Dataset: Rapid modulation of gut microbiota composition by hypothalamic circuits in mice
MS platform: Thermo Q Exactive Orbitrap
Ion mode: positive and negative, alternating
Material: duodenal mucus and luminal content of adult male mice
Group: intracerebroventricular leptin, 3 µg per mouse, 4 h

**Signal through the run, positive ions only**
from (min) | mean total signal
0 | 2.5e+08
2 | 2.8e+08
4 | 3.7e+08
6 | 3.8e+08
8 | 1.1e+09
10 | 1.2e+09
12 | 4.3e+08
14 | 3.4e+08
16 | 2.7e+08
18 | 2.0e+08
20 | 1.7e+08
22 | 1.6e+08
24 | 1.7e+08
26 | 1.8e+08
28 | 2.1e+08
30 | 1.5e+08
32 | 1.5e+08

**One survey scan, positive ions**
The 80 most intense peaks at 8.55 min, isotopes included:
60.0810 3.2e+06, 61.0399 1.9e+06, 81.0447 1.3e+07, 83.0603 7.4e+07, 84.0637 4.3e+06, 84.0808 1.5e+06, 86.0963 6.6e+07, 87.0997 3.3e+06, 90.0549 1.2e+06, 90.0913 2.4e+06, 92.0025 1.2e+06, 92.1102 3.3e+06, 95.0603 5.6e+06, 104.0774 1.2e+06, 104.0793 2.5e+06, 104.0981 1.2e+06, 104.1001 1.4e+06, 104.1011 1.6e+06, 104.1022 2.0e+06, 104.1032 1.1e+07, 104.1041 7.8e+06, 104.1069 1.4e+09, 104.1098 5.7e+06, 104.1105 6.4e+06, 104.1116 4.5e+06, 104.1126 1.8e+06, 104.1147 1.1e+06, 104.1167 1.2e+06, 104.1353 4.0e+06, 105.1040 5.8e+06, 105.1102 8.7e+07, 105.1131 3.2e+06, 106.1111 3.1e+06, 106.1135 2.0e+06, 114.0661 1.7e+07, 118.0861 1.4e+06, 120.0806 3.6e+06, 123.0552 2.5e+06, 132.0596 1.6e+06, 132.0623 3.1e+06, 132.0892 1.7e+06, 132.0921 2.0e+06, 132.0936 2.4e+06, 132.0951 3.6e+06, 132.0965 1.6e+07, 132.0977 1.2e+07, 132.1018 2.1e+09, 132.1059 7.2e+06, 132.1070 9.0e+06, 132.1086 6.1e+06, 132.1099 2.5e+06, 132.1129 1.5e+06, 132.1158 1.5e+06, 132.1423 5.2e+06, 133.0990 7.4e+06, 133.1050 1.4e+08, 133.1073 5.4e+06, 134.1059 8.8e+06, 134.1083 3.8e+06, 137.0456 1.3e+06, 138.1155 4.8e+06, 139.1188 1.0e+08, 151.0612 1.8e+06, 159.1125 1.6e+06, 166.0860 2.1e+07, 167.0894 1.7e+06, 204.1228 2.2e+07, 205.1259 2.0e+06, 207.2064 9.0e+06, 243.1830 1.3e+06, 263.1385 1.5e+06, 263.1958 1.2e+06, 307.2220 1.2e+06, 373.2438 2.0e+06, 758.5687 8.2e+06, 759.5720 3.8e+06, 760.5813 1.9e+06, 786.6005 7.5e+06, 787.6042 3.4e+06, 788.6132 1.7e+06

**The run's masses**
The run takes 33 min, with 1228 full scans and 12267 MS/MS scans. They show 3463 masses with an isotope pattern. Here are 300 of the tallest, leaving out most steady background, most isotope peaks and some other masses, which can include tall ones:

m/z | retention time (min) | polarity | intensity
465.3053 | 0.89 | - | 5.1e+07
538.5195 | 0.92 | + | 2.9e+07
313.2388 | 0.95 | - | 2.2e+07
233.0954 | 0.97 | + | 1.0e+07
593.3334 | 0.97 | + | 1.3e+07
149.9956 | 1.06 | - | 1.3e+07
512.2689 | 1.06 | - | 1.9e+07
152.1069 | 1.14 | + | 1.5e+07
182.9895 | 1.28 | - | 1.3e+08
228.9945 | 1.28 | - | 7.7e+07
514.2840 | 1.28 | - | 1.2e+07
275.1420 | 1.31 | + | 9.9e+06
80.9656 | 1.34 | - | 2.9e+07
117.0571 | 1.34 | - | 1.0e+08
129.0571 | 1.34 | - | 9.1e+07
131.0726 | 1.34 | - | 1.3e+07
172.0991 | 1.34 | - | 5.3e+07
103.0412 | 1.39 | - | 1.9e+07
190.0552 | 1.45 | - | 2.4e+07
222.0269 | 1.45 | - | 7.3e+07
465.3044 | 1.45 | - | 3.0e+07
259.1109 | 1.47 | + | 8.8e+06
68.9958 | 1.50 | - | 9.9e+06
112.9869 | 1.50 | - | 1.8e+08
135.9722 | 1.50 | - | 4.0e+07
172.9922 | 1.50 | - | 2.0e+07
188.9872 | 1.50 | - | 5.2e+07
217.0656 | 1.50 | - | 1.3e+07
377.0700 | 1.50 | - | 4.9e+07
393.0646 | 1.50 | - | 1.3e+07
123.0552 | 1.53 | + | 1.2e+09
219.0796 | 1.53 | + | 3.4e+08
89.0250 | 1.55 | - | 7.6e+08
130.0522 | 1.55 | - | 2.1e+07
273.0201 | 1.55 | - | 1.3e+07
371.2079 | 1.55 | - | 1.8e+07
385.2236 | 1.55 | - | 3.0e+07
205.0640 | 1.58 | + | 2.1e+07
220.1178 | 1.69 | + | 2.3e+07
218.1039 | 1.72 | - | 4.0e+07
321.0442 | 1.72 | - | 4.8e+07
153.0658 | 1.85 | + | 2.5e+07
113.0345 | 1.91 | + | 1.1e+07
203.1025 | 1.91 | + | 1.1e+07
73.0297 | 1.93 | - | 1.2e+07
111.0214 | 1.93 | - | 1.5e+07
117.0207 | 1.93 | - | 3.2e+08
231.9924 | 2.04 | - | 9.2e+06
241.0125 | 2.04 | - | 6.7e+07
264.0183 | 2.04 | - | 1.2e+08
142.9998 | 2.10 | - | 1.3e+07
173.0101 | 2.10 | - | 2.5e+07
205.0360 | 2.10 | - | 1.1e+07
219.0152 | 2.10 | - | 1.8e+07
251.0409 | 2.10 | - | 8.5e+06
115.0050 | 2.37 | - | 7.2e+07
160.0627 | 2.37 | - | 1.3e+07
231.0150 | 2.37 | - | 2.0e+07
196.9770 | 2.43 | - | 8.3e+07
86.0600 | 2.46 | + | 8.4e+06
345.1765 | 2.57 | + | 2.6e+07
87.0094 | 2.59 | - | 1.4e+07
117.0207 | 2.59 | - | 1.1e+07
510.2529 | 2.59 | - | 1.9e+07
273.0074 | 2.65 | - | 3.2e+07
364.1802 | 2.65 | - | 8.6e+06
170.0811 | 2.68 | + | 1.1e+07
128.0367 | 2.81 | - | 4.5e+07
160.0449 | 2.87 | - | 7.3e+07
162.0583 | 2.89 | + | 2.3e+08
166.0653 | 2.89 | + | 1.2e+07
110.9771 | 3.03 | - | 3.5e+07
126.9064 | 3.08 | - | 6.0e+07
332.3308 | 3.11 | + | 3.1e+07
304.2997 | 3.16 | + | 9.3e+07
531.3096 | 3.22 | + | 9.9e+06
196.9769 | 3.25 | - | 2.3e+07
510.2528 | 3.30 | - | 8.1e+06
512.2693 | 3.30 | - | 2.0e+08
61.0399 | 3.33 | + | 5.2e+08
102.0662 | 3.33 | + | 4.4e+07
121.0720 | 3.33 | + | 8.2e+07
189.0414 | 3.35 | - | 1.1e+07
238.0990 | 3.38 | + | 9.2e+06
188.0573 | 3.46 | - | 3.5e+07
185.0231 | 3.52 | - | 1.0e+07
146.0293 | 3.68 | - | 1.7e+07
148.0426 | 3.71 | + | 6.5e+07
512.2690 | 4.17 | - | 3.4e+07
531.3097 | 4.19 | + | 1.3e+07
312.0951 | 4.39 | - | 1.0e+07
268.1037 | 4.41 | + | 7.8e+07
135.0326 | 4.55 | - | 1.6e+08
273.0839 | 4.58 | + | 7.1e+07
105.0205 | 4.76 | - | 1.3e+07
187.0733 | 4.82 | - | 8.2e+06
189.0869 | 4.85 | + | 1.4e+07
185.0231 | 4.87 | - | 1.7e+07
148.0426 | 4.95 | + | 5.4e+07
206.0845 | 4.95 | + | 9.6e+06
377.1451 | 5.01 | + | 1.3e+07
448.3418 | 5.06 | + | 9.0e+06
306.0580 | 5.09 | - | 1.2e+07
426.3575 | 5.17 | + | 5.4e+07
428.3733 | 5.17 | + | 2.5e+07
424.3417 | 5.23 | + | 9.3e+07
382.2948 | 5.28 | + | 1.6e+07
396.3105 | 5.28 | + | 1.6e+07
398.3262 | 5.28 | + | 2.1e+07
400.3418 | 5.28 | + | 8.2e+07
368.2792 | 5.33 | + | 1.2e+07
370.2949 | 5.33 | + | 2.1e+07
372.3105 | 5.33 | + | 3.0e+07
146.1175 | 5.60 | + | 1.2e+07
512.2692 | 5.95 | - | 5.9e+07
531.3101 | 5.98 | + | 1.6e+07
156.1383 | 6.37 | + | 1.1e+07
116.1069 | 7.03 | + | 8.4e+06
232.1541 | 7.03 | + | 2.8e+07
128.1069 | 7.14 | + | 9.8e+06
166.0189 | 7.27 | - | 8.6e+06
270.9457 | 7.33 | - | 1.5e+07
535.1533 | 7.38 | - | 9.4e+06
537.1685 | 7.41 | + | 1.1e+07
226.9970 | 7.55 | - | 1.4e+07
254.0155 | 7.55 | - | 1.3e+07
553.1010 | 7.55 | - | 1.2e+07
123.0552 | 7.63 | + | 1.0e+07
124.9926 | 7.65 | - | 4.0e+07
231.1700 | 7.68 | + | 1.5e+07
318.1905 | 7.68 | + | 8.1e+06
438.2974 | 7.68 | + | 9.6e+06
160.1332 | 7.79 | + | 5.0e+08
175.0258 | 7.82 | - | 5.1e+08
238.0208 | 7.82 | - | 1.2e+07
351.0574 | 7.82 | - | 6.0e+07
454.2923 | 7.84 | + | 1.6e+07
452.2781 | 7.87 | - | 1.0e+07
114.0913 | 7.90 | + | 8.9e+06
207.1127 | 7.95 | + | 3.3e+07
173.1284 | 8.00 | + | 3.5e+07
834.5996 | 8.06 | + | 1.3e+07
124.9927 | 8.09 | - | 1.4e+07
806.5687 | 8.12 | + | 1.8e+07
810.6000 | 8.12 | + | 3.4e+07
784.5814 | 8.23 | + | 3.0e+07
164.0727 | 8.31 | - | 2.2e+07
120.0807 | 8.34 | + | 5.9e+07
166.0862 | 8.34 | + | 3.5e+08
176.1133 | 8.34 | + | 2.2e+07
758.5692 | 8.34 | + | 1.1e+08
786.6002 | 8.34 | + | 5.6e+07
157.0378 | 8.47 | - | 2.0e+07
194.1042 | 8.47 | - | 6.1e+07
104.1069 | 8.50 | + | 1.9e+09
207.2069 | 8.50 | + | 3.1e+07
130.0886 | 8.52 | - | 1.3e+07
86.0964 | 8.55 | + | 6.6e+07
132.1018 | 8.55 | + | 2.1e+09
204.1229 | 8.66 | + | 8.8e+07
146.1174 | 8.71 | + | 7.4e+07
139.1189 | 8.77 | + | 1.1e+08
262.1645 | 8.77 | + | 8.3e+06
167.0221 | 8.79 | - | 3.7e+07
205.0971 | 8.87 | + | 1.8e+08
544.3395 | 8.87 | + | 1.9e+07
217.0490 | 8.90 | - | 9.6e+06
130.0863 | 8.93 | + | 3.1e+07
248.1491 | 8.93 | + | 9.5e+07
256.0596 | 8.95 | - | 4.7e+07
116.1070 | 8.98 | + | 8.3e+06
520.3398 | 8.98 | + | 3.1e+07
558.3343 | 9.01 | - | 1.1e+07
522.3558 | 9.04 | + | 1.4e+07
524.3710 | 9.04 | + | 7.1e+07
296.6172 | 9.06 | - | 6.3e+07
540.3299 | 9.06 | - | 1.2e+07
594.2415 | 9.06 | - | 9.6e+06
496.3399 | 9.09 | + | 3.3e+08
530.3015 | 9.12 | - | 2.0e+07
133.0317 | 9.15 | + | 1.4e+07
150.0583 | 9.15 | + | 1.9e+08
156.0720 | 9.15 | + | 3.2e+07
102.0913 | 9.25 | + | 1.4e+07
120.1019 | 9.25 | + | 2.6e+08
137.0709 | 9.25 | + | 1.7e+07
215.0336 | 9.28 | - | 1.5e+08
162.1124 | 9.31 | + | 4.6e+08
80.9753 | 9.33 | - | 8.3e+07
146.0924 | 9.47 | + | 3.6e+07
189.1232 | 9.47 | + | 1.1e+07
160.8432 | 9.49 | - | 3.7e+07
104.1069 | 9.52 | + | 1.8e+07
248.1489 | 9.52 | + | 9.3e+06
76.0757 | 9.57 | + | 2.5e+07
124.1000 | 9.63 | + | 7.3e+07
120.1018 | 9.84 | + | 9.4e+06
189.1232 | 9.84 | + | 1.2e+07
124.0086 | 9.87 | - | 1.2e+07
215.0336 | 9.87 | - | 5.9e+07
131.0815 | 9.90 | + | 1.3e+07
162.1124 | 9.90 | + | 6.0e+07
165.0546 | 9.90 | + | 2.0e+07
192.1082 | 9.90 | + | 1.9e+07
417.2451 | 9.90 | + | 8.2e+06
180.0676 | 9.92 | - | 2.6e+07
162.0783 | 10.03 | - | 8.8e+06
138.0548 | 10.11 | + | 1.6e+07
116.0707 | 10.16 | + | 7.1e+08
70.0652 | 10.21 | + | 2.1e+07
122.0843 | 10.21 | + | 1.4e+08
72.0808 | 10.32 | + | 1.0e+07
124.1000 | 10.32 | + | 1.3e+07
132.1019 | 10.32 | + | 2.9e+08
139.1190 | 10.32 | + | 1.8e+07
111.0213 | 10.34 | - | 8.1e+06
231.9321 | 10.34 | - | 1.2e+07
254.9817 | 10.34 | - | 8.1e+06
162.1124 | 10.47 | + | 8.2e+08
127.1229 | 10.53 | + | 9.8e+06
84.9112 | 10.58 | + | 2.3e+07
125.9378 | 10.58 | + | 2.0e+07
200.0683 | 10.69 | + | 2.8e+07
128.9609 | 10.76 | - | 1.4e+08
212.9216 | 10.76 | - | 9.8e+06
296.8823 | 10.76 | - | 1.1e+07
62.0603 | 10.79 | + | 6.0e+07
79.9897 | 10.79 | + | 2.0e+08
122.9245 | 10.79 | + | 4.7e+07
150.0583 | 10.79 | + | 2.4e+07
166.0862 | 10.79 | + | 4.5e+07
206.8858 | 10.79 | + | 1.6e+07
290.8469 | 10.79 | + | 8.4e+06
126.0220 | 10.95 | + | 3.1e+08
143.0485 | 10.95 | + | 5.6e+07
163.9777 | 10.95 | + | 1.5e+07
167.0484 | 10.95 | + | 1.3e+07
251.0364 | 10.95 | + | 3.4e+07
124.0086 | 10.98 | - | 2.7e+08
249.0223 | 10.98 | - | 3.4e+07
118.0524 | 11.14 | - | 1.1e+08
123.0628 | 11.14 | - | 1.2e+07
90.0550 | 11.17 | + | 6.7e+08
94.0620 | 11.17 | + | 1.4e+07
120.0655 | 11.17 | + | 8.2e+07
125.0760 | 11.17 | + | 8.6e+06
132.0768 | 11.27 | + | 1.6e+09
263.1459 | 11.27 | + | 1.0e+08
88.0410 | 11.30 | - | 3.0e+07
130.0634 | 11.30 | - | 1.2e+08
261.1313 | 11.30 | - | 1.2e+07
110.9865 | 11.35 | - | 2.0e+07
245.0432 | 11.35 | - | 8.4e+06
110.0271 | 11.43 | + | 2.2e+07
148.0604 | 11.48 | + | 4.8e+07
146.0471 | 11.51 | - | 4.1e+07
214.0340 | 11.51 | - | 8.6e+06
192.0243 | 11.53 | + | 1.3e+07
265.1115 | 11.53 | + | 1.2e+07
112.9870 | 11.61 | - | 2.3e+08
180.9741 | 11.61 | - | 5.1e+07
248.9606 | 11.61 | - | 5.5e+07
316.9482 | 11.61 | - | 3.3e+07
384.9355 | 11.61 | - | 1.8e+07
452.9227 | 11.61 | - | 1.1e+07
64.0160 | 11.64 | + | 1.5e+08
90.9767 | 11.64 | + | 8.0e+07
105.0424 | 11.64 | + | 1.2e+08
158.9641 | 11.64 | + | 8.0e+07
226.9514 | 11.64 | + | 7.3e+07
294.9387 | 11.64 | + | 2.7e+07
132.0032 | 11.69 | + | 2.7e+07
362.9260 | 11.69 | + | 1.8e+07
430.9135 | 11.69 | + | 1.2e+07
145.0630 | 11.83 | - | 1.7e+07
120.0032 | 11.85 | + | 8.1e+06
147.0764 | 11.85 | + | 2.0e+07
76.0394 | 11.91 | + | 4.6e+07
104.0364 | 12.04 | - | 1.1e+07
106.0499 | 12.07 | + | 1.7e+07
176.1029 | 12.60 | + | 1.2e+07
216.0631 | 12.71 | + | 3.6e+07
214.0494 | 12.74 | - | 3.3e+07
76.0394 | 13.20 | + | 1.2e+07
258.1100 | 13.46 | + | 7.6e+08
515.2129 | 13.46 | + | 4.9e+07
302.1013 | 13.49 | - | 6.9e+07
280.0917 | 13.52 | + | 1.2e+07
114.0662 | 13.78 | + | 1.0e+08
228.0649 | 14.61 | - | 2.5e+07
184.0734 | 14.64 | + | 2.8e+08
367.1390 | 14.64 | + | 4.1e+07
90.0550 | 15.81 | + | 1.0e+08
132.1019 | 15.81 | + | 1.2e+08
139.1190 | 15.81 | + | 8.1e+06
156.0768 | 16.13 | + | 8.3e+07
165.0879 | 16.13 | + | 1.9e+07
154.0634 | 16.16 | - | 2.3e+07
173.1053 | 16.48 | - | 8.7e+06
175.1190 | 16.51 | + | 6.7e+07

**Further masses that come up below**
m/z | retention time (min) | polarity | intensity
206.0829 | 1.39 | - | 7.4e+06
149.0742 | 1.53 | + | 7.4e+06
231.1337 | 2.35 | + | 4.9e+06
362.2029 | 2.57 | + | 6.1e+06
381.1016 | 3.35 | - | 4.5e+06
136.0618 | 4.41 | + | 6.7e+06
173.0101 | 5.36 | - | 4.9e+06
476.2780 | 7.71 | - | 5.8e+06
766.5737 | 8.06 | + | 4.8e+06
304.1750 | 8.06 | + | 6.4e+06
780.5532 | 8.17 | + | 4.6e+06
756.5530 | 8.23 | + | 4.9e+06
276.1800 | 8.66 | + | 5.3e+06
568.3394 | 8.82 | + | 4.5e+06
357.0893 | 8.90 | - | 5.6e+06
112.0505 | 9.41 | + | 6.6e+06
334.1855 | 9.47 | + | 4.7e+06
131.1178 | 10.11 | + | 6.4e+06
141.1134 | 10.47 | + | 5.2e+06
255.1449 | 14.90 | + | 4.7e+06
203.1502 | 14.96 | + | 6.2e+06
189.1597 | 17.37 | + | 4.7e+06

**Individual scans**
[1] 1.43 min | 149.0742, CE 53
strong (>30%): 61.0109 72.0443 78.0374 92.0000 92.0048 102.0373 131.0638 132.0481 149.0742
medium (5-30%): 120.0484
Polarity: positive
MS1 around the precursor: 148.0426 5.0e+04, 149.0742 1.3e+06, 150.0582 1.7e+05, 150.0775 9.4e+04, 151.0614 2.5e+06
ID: Precursor loses NH3 to 132.0481, H2O to 131.0638. Tentatively 3-amino-N-(2-sulfanylethyl)propanamide, NCCC(=O)NCCS (C5H12N2OS, [M+H]+). Class: Carboxylic acids and derivatives.
Chance of each structure for C5H12N2OS [M+H]+: 3-amino-N-(2-sulfanylethyl)propanamide, NCCC(=O)NCCS: 70%; S-(2-aminoethyl) 3-aminopropanethioate, NCCSC(=O)CCN: 5%; something else: 25%

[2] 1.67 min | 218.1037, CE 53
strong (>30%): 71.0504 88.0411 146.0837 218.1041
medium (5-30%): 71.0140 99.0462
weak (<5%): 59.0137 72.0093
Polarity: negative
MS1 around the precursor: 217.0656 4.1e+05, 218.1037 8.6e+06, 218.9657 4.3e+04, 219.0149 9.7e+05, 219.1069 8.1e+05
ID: Putatively pantothenic acid (C9H17NO5, [M-H]-): C(=O)(O)CCNC(=O)C(O)C(C)(C)CO No standard was run, so an isomer is possible.

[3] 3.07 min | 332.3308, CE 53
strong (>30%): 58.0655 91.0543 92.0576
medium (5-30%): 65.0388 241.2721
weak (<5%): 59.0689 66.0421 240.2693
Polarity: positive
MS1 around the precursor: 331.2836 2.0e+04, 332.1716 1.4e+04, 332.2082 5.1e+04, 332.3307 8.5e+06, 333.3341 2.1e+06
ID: Benzyl-dimethyl-tetradecylammonium, CCCCCCCCCCCCCC[N+](C)(C)Cc1ccccc1 or a close isomer (C23H42N, [M]+). Class: Benzene and substituted derivatives.

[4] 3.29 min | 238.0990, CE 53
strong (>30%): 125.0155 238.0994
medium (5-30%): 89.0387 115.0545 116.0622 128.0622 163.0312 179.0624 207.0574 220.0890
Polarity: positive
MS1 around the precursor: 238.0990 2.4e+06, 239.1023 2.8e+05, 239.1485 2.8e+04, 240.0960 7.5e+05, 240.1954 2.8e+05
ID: [M+H]+ of Ketamine (C13H16ClNO); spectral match. CNC1(c2ccccc2Cl)CCCCC1=O. Compound class: Benzene and substituted derivatives.

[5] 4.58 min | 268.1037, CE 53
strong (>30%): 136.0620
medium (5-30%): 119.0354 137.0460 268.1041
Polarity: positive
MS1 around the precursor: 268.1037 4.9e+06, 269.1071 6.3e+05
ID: Putatively Adenosine (C10H13N5O4, [M+H]+): Nc1ncnc2c1ncn2C1OC(CO)C(O)C1O

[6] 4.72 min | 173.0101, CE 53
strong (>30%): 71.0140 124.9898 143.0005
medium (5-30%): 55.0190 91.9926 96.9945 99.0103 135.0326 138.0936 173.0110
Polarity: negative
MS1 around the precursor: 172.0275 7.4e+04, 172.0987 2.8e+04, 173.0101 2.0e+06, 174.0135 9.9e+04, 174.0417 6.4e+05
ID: Precursor loses CH2O to 143.0005, C2H2O3 to 99.0103. Tentatively Dehydroascorbic acid, O=C1OC(C(O)CO)C(=O)C1=O or a related isomer (C6H6O6, [M-H]-).

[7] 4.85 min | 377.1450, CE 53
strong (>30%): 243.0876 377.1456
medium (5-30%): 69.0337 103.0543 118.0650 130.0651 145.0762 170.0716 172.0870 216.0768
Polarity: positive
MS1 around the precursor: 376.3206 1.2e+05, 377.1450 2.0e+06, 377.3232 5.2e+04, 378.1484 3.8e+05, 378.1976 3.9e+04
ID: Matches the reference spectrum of Riboflavin. Formula C17H20N4O6, ion [M+H]+, structure Cc1cc2nc3c(=O)[nH]c(=O)nc-3n(CC(O)C(O)C(O)CO)c2cc1C. Compound class: Organoheterocyclic compounds / Pteridines and derivatives.

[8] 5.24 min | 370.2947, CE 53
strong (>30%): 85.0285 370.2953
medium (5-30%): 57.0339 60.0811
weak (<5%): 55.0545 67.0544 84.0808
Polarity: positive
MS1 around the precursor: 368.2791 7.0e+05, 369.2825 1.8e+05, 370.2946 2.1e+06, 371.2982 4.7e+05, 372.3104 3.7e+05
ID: Fragments are those of a acylcarnitine. Mass fits CAR 14:1, C21H39NO4, as [M+H]+. The chain is known only by its carbons and double bonds.

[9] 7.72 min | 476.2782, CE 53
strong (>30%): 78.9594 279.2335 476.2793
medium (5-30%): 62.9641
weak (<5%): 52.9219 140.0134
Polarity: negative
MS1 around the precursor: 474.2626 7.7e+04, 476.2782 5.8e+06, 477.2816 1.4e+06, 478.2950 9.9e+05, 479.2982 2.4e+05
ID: [M-H]- of LPE 18:2, C23H44NO7P (rule-based lipid annotation).

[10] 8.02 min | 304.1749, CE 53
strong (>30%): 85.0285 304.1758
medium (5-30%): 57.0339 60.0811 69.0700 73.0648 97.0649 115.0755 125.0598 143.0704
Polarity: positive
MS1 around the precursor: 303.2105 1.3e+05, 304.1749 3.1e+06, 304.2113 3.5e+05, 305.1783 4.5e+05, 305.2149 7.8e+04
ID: Fragments are those of a acylcarnitine. Mass fits CAR 7:1;O2, C14H25NO6, as [M+H]+. Only the carbons, unsaturation and extra oxygens of the chain are known.

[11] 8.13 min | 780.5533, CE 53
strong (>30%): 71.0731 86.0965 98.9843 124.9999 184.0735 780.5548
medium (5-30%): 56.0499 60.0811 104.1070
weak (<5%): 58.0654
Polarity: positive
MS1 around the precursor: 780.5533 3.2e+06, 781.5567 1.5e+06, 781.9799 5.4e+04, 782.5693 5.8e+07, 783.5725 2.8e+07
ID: Level 3: PC 36:5 | C44H78NO8P | [M+H]+. Sum composition; the individual chains are not resolved.

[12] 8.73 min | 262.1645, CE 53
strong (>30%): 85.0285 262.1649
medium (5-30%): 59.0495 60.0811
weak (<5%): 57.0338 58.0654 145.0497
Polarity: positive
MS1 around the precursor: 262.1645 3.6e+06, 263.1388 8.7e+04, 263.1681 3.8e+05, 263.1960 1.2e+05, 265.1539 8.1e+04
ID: acylcarnitine; CAR 5:0;O; C12H23NO5; [M+H]+. Only the carbons, unsaturation and extra oxygens of the chain are known.

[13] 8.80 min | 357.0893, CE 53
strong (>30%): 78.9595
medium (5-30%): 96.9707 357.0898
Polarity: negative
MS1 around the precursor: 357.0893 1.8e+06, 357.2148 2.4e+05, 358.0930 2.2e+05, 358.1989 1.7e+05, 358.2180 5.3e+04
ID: Likely Phosphopantetheine, CC(C)(COP(=O)(O)O)C(O)C(=O)NCCC(=O)NCCS (C11H23N2O7PS, [M-H]-). Class: Organic phosphoric acids and derivatives.
Chance of each structure for C11H23N2O7PS [M-H]-: Phosphopantetheine, CC(C)(COP(=O)(O)O)C(O)C(=O)NCCC(=O)NCCS: 79%; something else: 21%

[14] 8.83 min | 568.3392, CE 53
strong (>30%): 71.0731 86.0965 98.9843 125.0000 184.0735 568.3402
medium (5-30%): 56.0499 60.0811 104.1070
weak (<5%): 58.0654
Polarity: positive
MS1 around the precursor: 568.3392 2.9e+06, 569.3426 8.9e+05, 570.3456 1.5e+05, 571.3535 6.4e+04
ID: Fragments are those of a lysophosphatidylcholine. Mass fits LPC 22:6, C30H50NO7P, as [M+H]+. The chain is known only by its carbons and double bonds.

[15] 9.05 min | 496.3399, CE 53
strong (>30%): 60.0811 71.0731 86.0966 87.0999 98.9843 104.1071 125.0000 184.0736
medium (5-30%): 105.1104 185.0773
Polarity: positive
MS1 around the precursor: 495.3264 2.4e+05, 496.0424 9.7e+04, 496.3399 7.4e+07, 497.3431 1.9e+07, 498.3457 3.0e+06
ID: Level 3: LPC 16:0 | C24H50NO7P | [M+H]+.

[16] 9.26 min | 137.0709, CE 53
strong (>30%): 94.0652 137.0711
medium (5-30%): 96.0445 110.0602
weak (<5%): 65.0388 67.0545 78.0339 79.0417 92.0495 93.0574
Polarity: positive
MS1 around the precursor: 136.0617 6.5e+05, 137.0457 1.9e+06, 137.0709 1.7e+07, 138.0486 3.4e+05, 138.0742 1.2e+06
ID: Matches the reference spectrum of 1-Methylnicotinamide. Formula C7H9N2O, ion [M]+, structure C[n+]1cccc(C(N)=O)c1. Belongs to Organoheterocyclic compounds / Pyridines and derivatives.

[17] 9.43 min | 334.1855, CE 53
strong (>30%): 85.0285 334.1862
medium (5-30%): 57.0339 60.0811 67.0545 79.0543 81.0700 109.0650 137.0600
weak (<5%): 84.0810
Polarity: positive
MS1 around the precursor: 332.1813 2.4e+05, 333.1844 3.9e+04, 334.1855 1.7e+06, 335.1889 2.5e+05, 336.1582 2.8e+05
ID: A weak lead: CAR 8:1;O3, C15H27NO7, [M+H]+.

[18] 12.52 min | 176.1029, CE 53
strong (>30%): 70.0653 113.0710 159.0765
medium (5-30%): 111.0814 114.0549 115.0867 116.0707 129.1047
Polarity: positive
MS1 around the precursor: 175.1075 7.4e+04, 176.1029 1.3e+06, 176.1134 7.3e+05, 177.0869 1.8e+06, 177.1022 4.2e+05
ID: C6H13N3O3, seen as [M+H]+. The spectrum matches Citrulline, NC(=O)NCCCC(N)C(=O)O (MSI level 2). (Carboxylic acids and derivatives)

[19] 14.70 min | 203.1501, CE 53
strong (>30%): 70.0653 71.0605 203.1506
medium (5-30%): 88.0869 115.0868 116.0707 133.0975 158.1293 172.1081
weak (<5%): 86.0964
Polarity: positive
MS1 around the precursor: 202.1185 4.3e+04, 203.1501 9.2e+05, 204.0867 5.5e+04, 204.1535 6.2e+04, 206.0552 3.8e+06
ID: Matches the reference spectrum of Symmetric dimethylarginine. Formula C8H18N4O2, ion [M+H]+, structure CN=C(NC)NCCCC(N)C(=O)O. Belongs to Carboxylic acids and derivatives.

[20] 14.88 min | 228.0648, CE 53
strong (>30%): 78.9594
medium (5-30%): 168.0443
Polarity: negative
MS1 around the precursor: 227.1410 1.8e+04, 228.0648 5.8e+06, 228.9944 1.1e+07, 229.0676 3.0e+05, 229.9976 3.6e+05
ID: Likely Phosphocholine, C[N+](C)(C)CCOP(=O)([O-])O (C5H14NO4P, [M+HCOO]-).
Chance of each structure: Phosphocholine, C[N+](C)(C)CCOP(=O)([O-])O as [M+HCOO]-: 86%; Demanyl phosphate, CN(C)CCOP(=O)(O)O as [M+CH3COO]-: 3%; something else: 11%

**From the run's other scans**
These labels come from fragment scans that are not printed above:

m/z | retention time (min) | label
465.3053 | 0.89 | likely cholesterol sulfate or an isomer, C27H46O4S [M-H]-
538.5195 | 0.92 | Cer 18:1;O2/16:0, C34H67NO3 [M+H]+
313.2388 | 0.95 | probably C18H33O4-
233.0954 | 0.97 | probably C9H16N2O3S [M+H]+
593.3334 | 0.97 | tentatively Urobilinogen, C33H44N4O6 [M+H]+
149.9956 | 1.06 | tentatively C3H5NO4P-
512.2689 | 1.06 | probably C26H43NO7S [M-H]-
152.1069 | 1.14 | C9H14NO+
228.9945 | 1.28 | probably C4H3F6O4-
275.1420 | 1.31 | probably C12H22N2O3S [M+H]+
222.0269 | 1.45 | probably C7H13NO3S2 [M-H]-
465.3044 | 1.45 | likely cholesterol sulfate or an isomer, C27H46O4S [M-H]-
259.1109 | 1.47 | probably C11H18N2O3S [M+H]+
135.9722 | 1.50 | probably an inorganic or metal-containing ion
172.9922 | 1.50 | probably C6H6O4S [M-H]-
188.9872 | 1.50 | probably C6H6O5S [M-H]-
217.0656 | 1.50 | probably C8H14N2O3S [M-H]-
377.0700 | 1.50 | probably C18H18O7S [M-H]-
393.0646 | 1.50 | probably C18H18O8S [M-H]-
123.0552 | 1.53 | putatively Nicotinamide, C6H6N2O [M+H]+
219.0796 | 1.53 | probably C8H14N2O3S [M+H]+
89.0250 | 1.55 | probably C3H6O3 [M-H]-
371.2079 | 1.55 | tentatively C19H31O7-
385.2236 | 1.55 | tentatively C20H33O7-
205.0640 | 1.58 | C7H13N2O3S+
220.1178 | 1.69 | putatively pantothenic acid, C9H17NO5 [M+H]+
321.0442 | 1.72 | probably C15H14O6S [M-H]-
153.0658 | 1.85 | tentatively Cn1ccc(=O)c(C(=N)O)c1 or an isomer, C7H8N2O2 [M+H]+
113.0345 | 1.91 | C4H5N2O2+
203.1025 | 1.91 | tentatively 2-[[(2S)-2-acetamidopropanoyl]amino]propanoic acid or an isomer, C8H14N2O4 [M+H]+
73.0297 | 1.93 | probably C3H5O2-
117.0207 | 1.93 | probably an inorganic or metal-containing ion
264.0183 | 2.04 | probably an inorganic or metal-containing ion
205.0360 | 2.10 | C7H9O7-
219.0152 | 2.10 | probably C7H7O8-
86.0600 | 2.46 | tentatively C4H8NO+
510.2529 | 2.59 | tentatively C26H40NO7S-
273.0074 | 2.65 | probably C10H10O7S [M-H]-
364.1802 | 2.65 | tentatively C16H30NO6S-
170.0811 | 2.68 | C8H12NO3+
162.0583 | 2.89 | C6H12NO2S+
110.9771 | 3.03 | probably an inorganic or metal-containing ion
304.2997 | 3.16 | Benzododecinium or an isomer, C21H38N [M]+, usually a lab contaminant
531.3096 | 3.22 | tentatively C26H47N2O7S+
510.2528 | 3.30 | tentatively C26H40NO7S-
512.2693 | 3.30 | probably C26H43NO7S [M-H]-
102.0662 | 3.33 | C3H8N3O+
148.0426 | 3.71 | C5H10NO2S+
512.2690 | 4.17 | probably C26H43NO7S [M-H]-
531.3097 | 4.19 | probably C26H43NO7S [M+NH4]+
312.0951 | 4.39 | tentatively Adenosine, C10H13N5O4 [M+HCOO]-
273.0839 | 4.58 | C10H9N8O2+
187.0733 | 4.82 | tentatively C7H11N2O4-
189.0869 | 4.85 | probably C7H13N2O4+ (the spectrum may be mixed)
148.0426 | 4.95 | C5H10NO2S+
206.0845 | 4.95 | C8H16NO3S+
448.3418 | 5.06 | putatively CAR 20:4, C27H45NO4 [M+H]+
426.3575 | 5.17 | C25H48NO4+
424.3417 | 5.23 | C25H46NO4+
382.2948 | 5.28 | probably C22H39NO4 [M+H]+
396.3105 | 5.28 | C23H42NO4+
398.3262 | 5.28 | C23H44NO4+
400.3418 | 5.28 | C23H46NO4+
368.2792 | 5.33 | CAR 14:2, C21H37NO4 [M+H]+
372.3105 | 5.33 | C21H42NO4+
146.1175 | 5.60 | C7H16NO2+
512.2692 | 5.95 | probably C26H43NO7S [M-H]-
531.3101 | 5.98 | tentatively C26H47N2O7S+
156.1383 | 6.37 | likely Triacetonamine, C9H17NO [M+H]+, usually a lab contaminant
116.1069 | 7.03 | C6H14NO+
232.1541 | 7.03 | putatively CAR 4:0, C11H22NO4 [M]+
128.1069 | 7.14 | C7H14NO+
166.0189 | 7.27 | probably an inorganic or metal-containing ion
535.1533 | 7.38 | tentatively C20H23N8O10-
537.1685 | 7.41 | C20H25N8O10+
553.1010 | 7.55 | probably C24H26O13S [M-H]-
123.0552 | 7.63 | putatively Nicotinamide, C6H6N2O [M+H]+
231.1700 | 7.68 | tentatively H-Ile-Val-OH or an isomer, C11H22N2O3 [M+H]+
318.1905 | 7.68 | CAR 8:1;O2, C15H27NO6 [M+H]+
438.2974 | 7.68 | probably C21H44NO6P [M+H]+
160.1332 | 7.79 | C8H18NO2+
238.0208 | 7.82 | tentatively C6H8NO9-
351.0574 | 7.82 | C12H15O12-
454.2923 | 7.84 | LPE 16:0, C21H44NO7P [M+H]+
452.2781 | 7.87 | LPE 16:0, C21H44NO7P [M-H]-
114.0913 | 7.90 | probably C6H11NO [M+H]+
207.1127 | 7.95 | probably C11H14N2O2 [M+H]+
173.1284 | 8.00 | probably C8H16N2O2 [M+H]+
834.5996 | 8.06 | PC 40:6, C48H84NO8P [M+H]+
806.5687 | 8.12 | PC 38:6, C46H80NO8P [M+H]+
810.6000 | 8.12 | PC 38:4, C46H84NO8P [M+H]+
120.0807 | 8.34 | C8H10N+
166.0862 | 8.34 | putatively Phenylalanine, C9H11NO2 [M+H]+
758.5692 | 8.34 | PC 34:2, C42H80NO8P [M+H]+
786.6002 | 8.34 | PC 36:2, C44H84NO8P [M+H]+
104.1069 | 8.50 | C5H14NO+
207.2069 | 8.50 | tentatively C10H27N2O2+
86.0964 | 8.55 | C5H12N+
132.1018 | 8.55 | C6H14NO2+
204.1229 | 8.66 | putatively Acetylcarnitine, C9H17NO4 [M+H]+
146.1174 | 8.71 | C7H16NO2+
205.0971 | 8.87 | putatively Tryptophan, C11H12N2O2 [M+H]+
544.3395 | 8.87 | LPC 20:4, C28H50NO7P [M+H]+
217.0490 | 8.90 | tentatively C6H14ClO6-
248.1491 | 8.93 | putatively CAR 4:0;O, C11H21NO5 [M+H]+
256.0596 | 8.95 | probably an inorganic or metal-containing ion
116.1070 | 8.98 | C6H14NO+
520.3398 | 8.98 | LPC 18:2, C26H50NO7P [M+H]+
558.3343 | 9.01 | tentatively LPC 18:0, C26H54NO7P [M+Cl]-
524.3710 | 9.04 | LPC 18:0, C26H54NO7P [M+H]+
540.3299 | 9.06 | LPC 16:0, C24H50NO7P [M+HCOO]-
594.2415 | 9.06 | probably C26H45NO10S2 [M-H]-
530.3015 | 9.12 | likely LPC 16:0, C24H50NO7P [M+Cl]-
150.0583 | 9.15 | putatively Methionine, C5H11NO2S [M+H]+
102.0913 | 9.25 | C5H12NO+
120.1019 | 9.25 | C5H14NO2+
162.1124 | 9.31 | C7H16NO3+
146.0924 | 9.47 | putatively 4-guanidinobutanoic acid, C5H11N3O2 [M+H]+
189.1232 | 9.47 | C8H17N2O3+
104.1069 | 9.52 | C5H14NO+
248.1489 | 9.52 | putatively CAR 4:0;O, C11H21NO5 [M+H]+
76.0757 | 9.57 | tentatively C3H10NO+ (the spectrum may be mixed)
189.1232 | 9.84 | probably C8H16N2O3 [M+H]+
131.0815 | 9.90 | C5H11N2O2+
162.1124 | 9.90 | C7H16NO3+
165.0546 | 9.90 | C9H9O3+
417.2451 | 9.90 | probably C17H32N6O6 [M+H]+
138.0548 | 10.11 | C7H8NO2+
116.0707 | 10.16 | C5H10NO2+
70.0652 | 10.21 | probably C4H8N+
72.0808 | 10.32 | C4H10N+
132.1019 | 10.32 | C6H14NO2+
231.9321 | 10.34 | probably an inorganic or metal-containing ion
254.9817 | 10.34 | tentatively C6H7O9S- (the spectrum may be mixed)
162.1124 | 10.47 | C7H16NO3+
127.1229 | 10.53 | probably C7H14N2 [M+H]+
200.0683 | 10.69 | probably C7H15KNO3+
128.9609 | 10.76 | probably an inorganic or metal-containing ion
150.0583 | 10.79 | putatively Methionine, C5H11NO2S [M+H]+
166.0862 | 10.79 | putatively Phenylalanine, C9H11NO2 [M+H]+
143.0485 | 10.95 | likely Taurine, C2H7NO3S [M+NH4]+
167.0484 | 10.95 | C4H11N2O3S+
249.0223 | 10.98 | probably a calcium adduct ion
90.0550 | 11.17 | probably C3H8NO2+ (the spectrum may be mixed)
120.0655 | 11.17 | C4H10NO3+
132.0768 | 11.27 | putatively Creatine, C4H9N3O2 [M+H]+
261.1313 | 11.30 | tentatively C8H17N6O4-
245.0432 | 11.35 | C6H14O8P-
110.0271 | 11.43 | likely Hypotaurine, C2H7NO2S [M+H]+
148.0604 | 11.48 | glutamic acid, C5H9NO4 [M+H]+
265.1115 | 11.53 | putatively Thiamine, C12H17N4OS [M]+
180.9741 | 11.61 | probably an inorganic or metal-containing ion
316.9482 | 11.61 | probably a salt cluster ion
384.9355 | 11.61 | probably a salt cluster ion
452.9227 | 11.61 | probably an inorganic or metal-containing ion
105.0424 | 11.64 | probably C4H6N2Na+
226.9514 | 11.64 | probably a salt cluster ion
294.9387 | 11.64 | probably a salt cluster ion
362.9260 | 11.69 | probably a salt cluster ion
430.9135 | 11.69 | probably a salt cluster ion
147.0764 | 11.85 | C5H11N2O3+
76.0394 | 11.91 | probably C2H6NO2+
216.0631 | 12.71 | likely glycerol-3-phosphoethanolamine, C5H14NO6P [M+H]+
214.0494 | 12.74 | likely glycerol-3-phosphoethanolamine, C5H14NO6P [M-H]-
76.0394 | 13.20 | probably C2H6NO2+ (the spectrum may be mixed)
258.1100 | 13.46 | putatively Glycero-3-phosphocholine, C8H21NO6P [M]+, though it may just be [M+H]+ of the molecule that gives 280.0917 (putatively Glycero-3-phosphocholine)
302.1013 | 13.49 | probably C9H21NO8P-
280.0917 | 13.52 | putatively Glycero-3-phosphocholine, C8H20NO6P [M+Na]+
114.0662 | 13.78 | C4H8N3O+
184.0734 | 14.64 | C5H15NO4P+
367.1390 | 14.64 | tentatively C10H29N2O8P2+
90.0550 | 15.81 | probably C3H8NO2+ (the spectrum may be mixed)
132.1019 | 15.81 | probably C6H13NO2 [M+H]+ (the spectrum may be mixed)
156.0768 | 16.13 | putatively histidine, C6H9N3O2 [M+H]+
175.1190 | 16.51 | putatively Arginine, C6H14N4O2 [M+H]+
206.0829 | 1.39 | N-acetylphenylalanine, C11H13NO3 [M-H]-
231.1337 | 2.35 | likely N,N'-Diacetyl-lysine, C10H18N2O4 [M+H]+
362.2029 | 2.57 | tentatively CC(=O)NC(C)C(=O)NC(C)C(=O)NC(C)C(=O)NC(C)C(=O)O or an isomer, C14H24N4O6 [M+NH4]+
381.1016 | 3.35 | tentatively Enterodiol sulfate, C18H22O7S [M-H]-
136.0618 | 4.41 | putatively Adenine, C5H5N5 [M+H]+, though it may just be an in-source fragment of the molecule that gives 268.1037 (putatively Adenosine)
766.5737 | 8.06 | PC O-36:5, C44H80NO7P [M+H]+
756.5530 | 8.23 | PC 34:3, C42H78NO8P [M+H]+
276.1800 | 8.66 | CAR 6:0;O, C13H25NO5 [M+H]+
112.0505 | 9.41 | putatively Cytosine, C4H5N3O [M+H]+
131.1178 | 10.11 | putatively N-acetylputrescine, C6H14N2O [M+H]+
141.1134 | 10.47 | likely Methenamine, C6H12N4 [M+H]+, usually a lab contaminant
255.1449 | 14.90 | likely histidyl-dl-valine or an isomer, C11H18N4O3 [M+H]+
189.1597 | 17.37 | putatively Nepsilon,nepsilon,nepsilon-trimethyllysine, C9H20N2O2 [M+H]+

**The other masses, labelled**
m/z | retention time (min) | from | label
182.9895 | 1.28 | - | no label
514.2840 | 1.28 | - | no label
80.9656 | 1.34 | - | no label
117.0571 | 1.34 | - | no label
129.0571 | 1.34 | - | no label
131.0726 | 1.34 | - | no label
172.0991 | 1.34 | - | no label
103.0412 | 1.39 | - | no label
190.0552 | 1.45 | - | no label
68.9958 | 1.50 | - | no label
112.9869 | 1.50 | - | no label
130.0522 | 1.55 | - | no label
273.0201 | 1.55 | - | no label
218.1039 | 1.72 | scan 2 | putatively pantothenic acid, C9H17NO5 [M-H]-
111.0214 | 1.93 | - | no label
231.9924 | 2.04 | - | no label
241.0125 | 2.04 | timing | probably [M+Cl]- of the molecule that gives 205.0360 (C7H10O7)
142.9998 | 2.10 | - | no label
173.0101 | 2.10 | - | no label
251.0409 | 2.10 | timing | probably [M+HCOO]- of the molecule that gives 205.0360 (C7H10O7)
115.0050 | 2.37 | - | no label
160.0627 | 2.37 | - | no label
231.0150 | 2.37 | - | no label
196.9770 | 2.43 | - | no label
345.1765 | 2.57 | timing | probably [M+H]+ of the molecule that gives 362.2029 (C14H24N4O6)
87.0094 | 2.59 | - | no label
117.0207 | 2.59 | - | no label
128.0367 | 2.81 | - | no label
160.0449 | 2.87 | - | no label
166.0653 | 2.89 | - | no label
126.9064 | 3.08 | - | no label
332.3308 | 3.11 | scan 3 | Benzyl-dimethyl-tetradecylammonium or an isomer, C23H42N [M]+, usually a lab contaminant
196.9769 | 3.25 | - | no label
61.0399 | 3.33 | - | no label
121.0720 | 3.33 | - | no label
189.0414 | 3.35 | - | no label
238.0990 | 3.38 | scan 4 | putatively Ketamine, C13H16ClNO [M+H]+
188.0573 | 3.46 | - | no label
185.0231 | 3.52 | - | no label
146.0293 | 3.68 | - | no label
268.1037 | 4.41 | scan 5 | putatively Adenosine, C10H13N5O4 [M+H]+
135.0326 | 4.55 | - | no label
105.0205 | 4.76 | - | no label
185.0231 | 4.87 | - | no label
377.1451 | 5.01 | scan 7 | putatively Riboflavin, C17H20N4O6 [M+H]+
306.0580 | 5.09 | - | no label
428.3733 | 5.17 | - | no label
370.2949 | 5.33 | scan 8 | CAR 14:1, C21H39NO4 [M+H]+
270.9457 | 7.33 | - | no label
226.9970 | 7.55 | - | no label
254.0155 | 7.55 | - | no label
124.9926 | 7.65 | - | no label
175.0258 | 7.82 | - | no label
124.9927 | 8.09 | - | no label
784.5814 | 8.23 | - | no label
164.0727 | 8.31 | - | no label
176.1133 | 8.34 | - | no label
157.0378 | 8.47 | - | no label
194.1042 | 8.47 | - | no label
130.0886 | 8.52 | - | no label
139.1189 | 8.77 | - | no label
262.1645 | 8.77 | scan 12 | CAR 5:0;O, C12H23NO5 [M+H]+
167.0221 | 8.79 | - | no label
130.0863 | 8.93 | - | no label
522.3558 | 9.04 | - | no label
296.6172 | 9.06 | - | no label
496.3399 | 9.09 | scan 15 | LPC 16:0, C24H50NO7P [M+H]+
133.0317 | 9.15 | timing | probably [M+H-NH3]+ of the molecule that gives 150.0583 (putatively Methionine)
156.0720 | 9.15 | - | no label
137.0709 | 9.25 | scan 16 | putatively 1-Methylnicotinamide, C7H9N2O [M]+
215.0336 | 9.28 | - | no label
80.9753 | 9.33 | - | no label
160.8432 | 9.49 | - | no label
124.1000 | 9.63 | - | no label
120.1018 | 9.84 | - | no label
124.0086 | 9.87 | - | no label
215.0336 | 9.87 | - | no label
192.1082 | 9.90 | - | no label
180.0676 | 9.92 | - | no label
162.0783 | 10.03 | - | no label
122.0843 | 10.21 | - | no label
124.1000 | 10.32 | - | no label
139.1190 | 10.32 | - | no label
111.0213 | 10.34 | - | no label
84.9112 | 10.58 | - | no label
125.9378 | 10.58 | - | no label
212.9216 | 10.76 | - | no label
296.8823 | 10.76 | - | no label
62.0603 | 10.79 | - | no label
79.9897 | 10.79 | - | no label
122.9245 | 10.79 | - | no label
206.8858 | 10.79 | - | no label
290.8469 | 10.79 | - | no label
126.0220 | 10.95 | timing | probably [M+H]+ of the molecule that gives 143.0485 (likely Taurine)
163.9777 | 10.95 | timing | probably [M+K]+ of the molecule that gives 143.0485 (likely Taurine)
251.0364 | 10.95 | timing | probably [2M+H]+ of the molecule that gives 143.0485 (likely Taurine)
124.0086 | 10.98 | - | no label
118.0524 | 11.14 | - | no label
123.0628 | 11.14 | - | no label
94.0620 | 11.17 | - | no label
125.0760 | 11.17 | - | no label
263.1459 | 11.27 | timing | probably [2M+H]+ of the molecule that gives 132.0768 (putatively Creatine)
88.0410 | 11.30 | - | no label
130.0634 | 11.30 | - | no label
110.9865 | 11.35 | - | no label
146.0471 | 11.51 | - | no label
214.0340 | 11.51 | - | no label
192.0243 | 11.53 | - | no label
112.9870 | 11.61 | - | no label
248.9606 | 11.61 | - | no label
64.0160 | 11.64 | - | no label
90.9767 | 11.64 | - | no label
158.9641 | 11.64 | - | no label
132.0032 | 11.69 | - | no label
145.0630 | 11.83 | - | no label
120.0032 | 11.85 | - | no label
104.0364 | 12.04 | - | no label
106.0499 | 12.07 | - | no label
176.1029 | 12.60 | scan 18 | putatively Citrulline, C6H13N3O3 [M+H]+
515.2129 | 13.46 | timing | probably [2M+H]+ of the molecule that gives 280.0917 (putatively Glycero-3-phosphocholine)
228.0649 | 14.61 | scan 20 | likely Phosphocholine, C5H14NO4P [M+HCOO]-
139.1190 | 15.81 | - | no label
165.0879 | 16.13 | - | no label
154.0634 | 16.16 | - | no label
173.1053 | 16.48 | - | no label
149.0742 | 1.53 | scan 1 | tentatively 3-amino-N-(2-sulfanylethyl)propanamide, C5H12N2OS [M+H]+
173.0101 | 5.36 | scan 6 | tentatively Dehydroascorbic acid or an isomer, C6H6O6 [M-H]-
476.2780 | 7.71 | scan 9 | LPE 18:2, C23H44NO7P [M-H]-
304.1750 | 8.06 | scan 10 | CAR 7:1;O2, C14H25NO6 [M+H]+
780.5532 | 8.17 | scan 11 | PC 36:5, C44H78NO8P [M+H]+
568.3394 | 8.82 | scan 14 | LPC 22:6, C30H50NO7P [M+H]+
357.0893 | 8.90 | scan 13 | likely Phosphopantetheine, C11H23N2O7PS [M-H]-
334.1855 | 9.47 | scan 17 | tentatively CAR 8:1;O3, C15H27NO7 [M+H]+
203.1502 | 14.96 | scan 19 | putatively Symmetric dimethylarginine, C8H18N4O2 [M+H]+

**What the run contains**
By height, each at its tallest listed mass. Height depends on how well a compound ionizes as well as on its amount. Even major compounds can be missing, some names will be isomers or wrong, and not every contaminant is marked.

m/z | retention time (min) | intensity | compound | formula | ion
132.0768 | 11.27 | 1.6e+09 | putatively Creatine | C4H9N3O2 | [M+H]+
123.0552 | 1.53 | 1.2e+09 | putatively Nicotinamide | C6H6N2O | [M+H]+
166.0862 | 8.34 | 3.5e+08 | putatively Phenylalanine | C9H11NO2 | [M+H]+
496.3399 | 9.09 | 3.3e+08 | LPC 16:0 | C24H50NO7P | [M+H]+
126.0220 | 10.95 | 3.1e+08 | likely Taurine | C2H7NO3S | probably [M+H]+
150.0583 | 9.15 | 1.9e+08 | putatively Methionine | C5H11NO2S | [M+H]+
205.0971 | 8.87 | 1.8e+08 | putatively Tryptophan | C11H12N2O2 | [M+H]+
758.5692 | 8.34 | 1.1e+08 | PC 34:2 | C42H80NO8P | [M+H]+
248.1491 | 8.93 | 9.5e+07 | putatively CAR 4:0;O | C11H21NO5 | [M+H]+
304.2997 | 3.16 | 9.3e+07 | Benzododecinium or an isomer, usually a lab contaminant | C21H38N | [M]+
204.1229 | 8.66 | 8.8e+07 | putatively Acetylcarnitine | C9H17NO4 | [M+H]+
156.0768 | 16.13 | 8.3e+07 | putatively histidine | C6H9N3O2 | [M+H]+
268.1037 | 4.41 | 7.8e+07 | putatively Adenosine | C10H13N5O4 | [M+H]+
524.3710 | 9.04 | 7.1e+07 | LPC 18:0 | C26H54NO7P | [M+H]+
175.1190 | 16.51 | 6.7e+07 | putatively Arginine | C6H14N4O2 | [M+H]+
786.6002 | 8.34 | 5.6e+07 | PC 36:2 | C44H84NO8P | [M+H]+
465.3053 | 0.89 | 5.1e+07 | likely cholesterol sulfate or an isomer | C27H46O4S | [M-H]-
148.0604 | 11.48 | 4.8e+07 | glutamic acid | C5H9NO4 | [M+H]+
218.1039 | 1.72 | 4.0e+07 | putatively pantothenic acid | C9H17NO5 | [M-H]-
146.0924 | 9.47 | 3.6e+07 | putatively 4-guanidinobutanoic acid | C5H11N3O2 | [M+H]+
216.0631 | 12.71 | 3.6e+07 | likely glycerol-3-phosphoethanolamine | C5H14NO6P | [M+H]+
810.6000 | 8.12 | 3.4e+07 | PC 38:4 | C46H84NO8P | [M+H]+
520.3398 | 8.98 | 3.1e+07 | LPC 18:2 | C26H50NO7P | [M+H]+
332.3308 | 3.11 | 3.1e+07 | Benzyl-dimethyl-tetradecylammonium or an isomer, usually a lab contaminant | C23H42N | [M]+
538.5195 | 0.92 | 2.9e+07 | Cer 18:1;O2/16:0 | C34H67NO3 | [M+H]+
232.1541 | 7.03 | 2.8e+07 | putatively CAR 4:0 | C11H22NO4 | [M]+
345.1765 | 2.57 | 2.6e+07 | tentatively CC(=O)NC(C)C(=O)NC(C)C(=O)NC(C)C(=O)NC(C)C(=O)O or an isomer | C14H24N4O6 | probably [M+H]+
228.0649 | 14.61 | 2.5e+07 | likely Phosphocholine | C5H14NO4P | [M+HCOO]-
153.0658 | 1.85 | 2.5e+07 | tentatively Cn1ccc(=O)c(C(=N)O)c1 or an isomer | C7H8N2O2 | [M+H]+
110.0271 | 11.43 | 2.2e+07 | likely Hypotaurine | C2H7NO2S | [M+H]+
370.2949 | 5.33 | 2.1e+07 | CAR 14:1 | C21H39NO4 | [M+H]+
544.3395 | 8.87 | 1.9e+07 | LPC 20:4 | C28H50NO7P | [M+H]+
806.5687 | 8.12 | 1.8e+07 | PC 38:6 | C46H80NO8P | [M+H]+
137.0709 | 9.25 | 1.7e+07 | putatively 1-Methylnicotinamide | C7H9N2O | [M]+
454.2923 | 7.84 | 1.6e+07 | LPE 16:0 | C21H44NO7P | [M+H]+
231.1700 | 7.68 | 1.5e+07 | tentatively H-Ile-Val-OH or an isomer | C11H22N2O3 | [M+H]+
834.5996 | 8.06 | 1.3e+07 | PC 40:6 | C48H84NO8P | [M+H]+
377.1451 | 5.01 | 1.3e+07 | putatively Riboflavin | C17H20N4O6 | [M+H]+
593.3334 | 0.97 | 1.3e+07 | tentatively Urobilinogen | C33H44N4O6 | [M+H]+
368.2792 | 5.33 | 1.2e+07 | CAR 14:2 | C21H37NO4 | [M+H]+
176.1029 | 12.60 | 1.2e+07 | putatively Citrulline | C6H13N3O3 | [M+H]+
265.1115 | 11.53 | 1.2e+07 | putatively Thiamine | C12H17N4OS | [M]+
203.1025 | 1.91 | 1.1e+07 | tentatively 2-[[(2S)-2-acetamidopropanoyl]amino]propanoic acid or an isomer | C8H14N2O4 | [M+H]+
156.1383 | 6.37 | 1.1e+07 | likely Triacetonamine, usually a lab contaminant | C9H17NO | [M+H]+
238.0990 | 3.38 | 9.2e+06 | putatively Ketamine | C13H16ClNO | [M+H]+
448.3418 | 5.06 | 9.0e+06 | putatively CAR 20:4 | C27H45NO4 | [M+H]+
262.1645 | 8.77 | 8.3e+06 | CAR 5:0;O | C12H23NO5 | [M+H]+
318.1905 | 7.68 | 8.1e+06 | CAR 8:1;O2 | C15H27NO6 | [M+H]+
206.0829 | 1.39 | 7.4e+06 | N-acetylphenylalanine | C11H13NO3 | [M-H]-
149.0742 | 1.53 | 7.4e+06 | tentatively 3-amino-N-(2-sulfanylethyl)propanamide | C5H12N2OS | [M+H]+
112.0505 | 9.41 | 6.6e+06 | putatively Cytosine | C4H5N3O | [M+H]+
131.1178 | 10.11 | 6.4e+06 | putatively N-acetylputrescine | C6H14N2O | [M+H]+
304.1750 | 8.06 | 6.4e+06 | CAR 7:1;O2 | C14H25NO6 | [M+H]+
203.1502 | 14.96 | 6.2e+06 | putatively Symmetric dimethylarginine | C8H18N4O2 | [M+H]+
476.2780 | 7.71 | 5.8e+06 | LPE 18:2 | C23H44NO7P | [M-H]-
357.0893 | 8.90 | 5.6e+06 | likely Phosphopantetheine | C11H23N2O7PS | [M-H]-
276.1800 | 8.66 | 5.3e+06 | CAR 6:0;O | C13H25NO5 | [M+H]+
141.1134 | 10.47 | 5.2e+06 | likely Methenamine, usually a lab contaminant | C6H12N4 | [M+H]+
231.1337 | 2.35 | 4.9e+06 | likely N,N'-Diacetyl-lysine | C10H18N2O4 | [M+H]+
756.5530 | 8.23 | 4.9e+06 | PC 34:3 | C42H78NO8P | [M+H]+
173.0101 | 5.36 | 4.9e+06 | tentatively Dehydroascorbic acid or an isomer | C6H6O6 | [M-H]-
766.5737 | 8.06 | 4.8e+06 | PC O-36:5 | C44H80NO7P | [M+H]+
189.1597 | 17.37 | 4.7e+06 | putatively Nepsilon,nepsilon,nepsilon-trimethyllysine | C9H20N2O2 | [M+H]+
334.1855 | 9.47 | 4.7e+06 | tentatively CAR 8:1;O3 | C15H27NO7 | [M+H]+
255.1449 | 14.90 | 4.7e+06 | likely histidyl-dl-valine or an isomer | C11H18N4O3 | [M+H]+
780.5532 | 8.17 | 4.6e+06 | PC 36:5 | C44H78NO8P | [M+H]+
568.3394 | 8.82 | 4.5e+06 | LPC 22:6 | C30H50NO7P | [M+H]+
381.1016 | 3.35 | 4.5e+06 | tentatively Enterodiol sulfate | C18H22O7S | [M-H]-